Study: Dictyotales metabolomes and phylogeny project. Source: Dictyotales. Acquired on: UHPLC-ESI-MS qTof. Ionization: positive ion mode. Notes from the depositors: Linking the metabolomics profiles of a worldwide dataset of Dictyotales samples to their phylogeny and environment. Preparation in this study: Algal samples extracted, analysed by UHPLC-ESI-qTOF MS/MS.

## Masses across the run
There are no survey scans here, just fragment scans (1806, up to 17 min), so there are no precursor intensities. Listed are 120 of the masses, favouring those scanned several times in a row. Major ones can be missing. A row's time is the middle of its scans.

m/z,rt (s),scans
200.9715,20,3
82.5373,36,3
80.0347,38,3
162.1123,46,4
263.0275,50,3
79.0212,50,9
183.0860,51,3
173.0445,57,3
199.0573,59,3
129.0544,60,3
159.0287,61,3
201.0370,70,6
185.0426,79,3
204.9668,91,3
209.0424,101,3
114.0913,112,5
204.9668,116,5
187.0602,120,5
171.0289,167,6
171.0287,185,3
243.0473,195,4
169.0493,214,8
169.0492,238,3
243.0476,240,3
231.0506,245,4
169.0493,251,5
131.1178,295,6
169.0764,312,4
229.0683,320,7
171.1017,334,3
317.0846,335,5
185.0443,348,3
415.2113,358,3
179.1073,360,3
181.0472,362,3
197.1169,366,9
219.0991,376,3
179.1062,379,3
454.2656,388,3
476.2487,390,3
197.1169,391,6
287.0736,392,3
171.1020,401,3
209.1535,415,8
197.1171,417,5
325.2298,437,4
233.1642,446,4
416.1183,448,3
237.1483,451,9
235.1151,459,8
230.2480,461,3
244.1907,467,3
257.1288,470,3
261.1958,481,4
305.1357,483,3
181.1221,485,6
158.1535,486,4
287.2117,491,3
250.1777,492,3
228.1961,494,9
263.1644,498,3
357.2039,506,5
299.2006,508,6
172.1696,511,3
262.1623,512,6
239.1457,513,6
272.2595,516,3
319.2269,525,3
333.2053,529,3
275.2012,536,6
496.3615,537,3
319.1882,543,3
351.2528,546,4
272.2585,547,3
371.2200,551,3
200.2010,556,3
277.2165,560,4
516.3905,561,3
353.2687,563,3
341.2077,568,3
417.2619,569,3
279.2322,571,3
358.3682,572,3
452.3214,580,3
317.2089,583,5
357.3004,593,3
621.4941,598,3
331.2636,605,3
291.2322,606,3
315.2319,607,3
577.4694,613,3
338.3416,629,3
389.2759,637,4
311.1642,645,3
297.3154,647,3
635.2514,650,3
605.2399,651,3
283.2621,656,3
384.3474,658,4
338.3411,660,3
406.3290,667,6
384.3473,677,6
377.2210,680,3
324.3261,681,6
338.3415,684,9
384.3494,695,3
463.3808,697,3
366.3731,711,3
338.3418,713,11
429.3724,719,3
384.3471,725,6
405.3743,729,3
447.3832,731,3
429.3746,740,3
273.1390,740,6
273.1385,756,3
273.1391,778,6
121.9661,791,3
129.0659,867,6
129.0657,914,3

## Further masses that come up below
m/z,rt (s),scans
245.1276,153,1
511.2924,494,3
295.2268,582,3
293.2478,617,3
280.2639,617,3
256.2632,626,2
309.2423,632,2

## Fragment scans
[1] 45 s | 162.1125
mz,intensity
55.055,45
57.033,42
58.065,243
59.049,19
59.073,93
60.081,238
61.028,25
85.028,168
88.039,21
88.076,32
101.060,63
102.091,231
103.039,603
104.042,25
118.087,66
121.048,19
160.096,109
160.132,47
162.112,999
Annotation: Tentative: Carnitine (C7H15NO3, [M+H]+), C(C(O)CC(=O)[O-])[N+](C)(C)C, or a close isomer. Class: Organic nitrogen compounds / Organonitrogen compounds.

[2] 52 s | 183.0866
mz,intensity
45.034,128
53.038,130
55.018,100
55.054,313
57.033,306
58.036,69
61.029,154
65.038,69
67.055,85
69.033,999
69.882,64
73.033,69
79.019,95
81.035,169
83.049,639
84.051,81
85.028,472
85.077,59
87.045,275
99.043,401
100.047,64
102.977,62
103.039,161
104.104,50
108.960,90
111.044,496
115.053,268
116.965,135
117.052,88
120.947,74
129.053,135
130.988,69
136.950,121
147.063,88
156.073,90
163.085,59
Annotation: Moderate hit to Mannitol, OCC(O)C(O)C(O)C(O)CO; C6H14O6 as [M+H]+. The formula is firmer than the structure.

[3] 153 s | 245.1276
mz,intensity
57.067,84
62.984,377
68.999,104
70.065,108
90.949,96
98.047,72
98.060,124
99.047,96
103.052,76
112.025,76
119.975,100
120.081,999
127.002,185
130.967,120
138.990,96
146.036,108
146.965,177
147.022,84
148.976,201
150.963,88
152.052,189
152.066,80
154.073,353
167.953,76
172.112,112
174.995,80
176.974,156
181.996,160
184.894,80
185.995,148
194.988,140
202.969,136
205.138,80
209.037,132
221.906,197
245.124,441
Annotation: Tentatively cyclo(L-Phe-D-Pro), O=C1NC(Cc2ccccc2)C(=O)N2CCCC12 or a related isomer (C14H16N2O2, [M+H]+). Some main peaks are unassigned, so the spectrum may be mixed.

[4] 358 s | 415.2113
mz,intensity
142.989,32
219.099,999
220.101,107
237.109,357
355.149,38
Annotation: Tentatively Loliolide, CC1(C)CC(O)CC2(C)OC(=O)C=C12 (C11H16O3, [2M+Na]+). This ion alone may not settle the call.

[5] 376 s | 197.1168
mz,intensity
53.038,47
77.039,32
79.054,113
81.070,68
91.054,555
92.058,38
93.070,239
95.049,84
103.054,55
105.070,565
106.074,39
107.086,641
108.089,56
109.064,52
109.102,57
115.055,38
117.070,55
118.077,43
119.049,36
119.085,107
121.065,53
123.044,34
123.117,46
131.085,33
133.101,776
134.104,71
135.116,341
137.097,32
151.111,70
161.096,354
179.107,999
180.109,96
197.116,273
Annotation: [M+H]+, C11H16O3, CC1(C)CC(O)CC2(C)OC(=O)C=C12, Loliolide [level 2]

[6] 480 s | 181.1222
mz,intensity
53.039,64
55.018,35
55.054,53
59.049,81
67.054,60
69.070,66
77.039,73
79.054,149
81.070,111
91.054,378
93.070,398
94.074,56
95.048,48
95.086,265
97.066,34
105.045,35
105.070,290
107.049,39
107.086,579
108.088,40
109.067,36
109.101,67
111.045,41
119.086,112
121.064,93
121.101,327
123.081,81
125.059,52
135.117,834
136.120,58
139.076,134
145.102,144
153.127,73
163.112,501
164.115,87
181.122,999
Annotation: Dihydroactinidiolide, C11H16O2, [M+H]+, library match (level 2). SMILES C12(C)CCCC(C)(C)C1=CC(=O)O2. Belongs to Organoheterocyclic compounds / Benzofurans.

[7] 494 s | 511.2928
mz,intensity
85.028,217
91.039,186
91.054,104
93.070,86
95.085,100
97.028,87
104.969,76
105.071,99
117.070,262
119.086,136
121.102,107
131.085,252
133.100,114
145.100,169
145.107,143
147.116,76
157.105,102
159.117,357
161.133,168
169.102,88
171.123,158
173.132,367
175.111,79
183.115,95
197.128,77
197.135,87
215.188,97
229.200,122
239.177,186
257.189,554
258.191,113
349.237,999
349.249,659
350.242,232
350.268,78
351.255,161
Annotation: A weak lead: MGMG 18:5, C27H42O9, [M+H]+.

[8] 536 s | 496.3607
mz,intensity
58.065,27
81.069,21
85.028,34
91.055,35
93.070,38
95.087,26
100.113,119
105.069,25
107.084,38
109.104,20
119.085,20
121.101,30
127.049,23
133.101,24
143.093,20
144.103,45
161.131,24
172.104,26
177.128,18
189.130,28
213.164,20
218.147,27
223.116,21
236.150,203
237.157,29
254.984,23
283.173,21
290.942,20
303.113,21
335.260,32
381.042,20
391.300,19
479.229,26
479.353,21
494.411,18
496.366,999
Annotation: Lipid: LDGTS 18:3 (C28H49NO6, [M+H]+).

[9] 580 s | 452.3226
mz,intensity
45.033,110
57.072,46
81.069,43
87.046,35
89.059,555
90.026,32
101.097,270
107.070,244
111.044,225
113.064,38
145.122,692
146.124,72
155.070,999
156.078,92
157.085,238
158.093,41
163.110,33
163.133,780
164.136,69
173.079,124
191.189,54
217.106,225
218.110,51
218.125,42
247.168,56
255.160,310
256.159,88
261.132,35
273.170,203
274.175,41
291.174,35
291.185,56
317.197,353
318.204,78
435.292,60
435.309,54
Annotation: [M+NH4]+ of C22H42O8: Bis[2-(2-butoxyethoxy)ethyl] hexandioate, CCCCOCCOCCOC(=O)CCCCC(=O)OCCOCCOCCCC, or an isomer much like it.
Candidates for C22H42O8 [M+NH4]+, with the chance of each: Bis[2-(2-butoxyethoxy)ethyl] hexandioate, CCCCOCCOCCOC(=O)CCCCC(=O)OCCOCCOCCCC (44%); bis[2-[2-(2-methylpropoxy)ethoxy]ethyl] hexanedioate, CC(C)COCCOCCOC(=O)CCCCC(=O)OCCOCCOCC(C)C (5%); something else (51%)

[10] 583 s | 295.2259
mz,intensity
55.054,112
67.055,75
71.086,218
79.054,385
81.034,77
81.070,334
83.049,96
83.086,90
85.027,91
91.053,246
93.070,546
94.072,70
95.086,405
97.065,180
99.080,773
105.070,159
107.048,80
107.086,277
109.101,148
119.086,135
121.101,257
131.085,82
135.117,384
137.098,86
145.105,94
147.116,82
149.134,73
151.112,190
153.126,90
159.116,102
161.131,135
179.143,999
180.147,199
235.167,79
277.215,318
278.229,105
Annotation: Lipid FA 18:3;O (C18H30O3, [M+H]+), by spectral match. The places of the oxygens and of any double bond are not determined.

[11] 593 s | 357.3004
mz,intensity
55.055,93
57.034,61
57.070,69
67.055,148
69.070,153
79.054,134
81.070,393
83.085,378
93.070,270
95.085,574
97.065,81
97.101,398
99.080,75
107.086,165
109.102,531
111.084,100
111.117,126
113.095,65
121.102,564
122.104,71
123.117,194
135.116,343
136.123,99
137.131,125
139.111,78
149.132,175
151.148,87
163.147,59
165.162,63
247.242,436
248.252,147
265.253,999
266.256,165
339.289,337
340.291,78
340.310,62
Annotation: Lipid MG 18:1 (C21H40O4, [M+H]+), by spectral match.

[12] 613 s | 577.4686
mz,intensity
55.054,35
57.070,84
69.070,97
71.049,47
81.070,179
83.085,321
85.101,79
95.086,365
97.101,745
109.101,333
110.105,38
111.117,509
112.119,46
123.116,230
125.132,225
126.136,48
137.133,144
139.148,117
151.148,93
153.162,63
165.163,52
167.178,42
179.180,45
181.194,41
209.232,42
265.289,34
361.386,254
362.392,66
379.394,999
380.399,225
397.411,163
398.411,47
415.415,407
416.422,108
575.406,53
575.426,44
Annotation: [M+H]+ of C32H64O8; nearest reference CC(O)CCCCCCCCCCCCCCCCCCCCCC(O)CCOC1OC(CO)C(O)C(O)C1O, or a close isomer. Branching and double-bond position are not determined by this spectrum. (Fatty Acyls)

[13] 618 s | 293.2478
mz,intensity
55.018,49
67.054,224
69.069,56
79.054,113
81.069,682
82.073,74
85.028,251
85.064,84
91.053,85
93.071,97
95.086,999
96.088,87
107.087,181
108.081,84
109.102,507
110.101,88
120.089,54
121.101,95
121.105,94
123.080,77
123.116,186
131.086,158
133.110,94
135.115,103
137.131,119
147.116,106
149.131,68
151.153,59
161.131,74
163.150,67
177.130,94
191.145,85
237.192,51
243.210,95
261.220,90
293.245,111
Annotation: A weak lead: FA 18:3 methyl ester, C19H32O2, [M+H]+.

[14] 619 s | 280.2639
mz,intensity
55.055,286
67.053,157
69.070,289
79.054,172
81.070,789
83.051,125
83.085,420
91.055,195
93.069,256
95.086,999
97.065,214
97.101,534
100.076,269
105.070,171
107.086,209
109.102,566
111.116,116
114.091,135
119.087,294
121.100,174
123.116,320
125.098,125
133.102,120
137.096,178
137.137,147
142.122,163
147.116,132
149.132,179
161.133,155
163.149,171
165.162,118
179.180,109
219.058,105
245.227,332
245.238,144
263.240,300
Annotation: Losses from the precursor: H2O + NH3 to 245.227. A weak lead: FA 18:2 amide, C18H33NO, [M+H]+.

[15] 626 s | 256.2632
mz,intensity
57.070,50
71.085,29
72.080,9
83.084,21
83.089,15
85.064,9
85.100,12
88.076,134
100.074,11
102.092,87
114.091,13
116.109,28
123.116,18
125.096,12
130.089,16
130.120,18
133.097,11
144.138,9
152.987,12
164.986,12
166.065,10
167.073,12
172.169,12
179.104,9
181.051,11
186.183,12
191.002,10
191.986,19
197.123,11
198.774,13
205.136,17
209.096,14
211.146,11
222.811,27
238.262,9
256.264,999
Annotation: Likely Palmitamide, CCCCCCCCCCCCCCCC(N)=O or a close isomer (C16H33NO, [M+H]+). Class: Fatty Acyls.
Candidates for C16H33NO [M+H]+, with the chance of each: Palmitamide, CCCCCCCCCCCCCCCC(N)=O (14%); something else (86%)

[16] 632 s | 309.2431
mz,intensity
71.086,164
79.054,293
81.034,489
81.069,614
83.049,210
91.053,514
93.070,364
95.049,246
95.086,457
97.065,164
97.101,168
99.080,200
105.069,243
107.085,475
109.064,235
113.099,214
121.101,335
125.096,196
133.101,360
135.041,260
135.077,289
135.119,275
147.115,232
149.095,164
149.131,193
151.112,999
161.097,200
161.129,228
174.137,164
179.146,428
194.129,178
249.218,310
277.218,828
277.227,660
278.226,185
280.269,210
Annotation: Losses from the precursor: CH4O to 277.218. Probably FA 18:3;O methyl ester, C19H32O3, as [M+H]+.

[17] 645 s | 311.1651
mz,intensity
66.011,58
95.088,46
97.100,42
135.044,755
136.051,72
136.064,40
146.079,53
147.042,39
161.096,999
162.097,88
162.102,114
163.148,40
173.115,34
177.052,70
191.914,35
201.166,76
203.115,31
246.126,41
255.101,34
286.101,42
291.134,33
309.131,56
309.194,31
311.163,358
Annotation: Best structure, with high confidence: Avobenzone, COc1ccc(C(=O)CC(=O)c2ccc(C(C)(C)C)cc2)cc1 (C20H22O3, [M+H]+). Class: Linear 1,3-diarylpropanoids.
Candidates for C20H22O3 [M+H]+, with the chance of each: Avobenzone, COc1ccc(C(=O)CC(=O)c2ccc(C(C)(C)C)cc2)cc1 (92%); something else (8%)

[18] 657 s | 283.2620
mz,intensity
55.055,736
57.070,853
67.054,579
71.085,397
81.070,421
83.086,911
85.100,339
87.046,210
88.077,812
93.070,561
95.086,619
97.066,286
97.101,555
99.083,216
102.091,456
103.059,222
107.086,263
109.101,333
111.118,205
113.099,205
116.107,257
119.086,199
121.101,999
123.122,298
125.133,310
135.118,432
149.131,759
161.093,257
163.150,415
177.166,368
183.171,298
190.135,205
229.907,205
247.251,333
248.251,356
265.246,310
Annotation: [M+H]+ of FA 18:1, C18H34O2.

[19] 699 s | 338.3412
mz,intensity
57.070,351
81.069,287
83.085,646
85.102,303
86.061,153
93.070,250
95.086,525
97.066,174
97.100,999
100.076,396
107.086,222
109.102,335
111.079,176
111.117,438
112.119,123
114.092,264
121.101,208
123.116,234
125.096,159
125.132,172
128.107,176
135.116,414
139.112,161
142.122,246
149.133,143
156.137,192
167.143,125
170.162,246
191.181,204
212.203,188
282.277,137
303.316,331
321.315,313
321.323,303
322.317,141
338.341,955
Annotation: Tentative: FA 22:1 amide (C22H43NO, [M+H]+).

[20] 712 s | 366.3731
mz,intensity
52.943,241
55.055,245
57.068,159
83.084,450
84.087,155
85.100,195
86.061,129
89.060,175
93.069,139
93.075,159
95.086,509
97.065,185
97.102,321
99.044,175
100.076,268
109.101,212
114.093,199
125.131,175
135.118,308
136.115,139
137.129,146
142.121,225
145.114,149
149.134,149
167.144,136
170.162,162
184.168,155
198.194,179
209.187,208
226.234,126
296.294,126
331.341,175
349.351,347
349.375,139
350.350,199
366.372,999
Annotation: Probably FA 24:1 amide, C24H47NO, as [M+H]+.

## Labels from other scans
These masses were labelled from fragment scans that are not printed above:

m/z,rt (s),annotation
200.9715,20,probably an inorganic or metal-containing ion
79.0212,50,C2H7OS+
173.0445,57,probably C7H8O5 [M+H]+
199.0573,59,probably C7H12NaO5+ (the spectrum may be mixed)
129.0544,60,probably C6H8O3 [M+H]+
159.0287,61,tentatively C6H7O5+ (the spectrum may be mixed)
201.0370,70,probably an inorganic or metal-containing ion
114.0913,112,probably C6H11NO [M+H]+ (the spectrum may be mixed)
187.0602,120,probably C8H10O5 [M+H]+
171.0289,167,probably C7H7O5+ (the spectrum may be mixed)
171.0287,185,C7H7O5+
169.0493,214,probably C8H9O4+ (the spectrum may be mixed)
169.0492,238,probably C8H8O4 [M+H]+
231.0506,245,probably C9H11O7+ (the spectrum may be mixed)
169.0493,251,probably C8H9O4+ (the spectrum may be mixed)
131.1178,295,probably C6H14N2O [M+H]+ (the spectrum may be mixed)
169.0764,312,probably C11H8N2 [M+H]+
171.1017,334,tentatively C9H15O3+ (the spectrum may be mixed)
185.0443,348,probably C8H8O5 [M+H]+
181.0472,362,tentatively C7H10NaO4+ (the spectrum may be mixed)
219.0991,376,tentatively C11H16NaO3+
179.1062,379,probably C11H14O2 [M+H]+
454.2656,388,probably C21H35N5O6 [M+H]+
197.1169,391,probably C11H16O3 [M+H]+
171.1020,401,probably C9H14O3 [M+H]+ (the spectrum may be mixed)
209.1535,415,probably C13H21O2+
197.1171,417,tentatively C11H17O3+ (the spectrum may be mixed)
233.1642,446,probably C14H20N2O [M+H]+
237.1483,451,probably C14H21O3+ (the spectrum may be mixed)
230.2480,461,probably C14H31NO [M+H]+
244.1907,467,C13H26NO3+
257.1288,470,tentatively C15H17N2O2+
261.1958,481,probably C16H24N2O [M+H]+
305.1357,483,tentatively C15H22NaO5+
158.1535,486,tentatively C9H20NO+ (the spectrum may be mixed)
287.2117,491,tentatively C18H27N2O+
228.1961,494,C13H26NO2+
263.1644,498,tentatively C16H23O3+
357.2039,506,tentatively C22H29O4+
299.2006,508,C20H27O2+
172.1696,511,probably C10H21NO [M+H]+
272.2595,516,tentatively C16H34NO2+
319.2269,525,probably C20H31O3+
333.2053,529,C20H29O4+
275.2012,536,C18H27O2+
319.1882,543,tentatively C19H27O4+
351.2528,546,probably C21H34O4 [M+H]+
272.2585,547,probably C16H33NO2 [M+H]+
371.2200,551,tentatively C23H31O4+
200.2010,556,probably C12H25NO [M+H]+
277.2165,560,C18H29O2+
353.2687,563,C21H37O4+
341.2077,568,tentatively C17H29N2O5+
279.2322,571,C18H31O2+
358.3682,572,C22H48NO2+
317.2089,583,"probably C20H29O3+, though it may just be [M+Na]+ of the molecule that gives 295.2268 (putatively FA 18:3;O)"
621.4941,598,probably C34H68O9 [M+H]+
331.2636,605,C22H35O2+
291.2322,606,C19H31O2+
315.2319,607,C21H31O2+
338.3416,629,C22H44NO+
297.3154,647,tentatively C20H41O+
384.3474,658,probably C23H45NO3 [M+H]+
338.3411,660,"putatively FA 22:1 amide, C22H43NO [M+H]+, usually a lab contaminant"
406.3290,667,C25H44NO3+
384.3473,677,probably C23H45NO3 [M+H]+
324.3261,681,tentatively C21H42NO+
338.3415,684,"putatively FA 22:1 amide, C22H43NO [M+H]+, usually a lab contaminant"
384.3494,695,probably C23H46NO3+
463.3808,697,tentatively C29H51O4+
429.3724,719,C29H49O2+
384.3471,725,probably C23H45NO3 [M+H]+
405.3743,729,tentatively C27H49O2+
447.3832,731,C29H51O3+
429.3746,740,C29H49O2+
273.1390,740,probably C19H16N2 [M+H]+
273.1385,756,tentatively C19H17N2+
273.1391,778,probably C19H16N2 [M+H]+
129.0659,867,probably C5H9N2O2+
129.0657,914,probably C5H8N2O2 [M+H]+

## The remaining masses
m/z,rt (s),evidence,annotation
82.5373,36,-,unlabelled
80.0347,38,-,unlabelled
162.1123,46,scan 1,"tentatively Carnitine or an isomer, C7H15NO3 [M+H]+"
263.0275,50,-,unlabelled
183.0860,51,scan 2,"tentatively Mannitol or an isomer, C6H14O6 [M+H]+"
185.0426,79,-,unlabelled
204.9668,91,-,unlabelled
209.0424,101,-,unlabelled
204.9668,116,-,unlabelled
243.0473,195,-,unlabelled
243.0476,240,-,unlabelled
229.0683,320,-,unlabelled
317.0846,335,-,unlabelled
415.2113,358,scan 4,"tentatively Loliolide, C11H16O3 [2M+Na]+"
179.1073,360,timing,probably [M+H-H2O]+ of the molecule that gives 415.2113 (tentatively Loliolide)
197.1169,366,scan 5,"putatively Loliolide, C11H16O3 [M+H]+"
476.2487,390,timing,probably [M+Na]+ of the molecule that gives 454.2656 (C21H35N5O6)
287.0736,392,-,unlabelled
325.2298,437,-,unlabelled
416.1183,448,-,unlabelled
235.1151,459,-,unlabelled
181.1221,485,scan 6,"putatively Dihydroactinidiolide, C11H16O2 [M+H]+"
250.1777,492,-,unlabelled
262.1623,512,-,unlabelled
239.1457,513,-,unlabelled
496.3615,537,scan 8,"LDGTS 18:3, C28H49NO6 [M+H]+"
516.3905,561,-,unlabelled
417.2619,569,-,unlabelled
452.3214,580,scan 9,"Bis[2-(2-butoxyethoxy)ethyl] hexandioate or an isomer, C22H42O8 [M+NH4]+, usually a lab contaminant"
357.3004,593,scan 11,"putatively MG 18:1, C21H40O4 [M+H]+"
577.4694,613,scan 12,"tentatively CC(O)CCCCCCCCCCCCCCCCCCCCCC(O)CCOC1OC(CO)C(O)C(O)C1O or an isomer, C32H64O8 [M+H]+"
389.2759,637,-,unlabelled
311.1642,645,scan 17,"Avobenzone, C20H22O3 [M+H]+"
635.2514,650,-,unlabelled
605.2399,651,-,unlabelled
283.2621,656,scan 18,"FA 18:1, C18H34O2 [M+H]+"
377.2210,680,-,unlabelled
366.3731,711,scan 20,"likely FA 24:1 amide, C24H47NO [M+H]+, usually a lab contaminant"
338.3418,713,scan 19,"tentatively FA 22:1 amide or an isomer, C22H43NO [M+H]+, usually a lab contaminant"
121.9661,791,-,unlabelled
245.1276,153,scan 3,"tentatively cyclo(L-Phe-D-Pro) or an isomer, C14H16N2O2 [M+H]+ (the spectrum may be mixed)"
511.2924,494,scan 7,"tentatively MGMG 18:5, C27H42O9 [M+H]+"
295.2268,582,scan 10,"putatively FA 18:3;O, C18H30O3 [M+H]+"
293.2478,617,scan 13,"tentatively FA 18:3 methyl ester, C19H32O2 [M+H]+"
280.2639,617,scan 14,"tentatively FA 18:2 amide, C18H33NO [M+H]+"
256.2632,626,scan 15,"likely Palmitamide or an isomer, C16H33NO [M+H]+, usually a lab contaminant"
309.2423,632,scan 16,"likely FA 18:3;O methyl ester, C19H32O3 [M+H]+"

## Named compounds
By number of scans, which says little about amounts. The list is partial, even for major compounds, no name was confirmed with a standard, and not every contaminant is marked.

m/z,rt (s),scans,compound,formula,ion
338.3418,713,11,"tentatively FA 22:1 amide or an isomer, usually a lab contaminant",C22H43NO,[M+H]+
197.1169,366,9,putatively Loliolide,C11H16O3,[M+H]+
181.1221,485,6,putatively Dihydroactinidiolide,C11H16O2,[M+H]+
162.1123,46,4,tentatively Carnitine or an isomer,C7H15NO3,[M+H]+
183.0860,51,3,tentatively Mannitol or an isomer,C6H14O6,[M+H]+
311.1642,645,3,Avobenzone,C20H22O3,[M+H]+
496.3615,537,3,LDGTS 18:3,C28H49NO6,[M+H]+
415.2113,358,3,tentatively Loliolide,C11H16O3,[2M+Na]+
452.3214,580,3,"Bis[2-(2-butoxyethoxy)ethyl] hexandioate or an isomer, usually a lab contaminant",C22H42O8,[M+NH4]+
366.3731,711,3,"likely FA 24:1 amide, usually a lab contaminant",C24H47NO,[M+H]+
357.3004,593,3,putatively MG 18:1,C21H40O4,[M+H]+
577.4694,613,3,tentatively CC(O)CCCCCCCCCCCCCCCCCCCCCC(O)CCOC1OC(CO)C(O)C(O)C1O or an isomer,C32H64O8,[M+H]+
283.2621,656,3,FA 18:1,C18H34O2,[M+H]+
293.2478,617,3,tentatively FA 18:3 methyl ester,C19H32O2,[M+H]+
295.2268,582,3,putatively FA 18:3;O,C18H30O3,[M+H]+
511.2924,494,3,tentatively MGMG 18:5,C27H42O9,[M+H]+
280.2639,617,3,tentatively FA 18:2 amide,C18H33NO,[M+H]+
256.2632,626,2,"likely Palmitamide or an isomer, usually a lab contaminant",C16H33NO,[M+H]+
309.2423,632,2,likely FA 18:3;O methyl ester,C19H32O3,[M+H]+
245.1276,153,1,tentatively cyclo(L-Phe-D-Pro) or an isomer (the spectrum may be mixed),C14H16N2O2,[M+H]+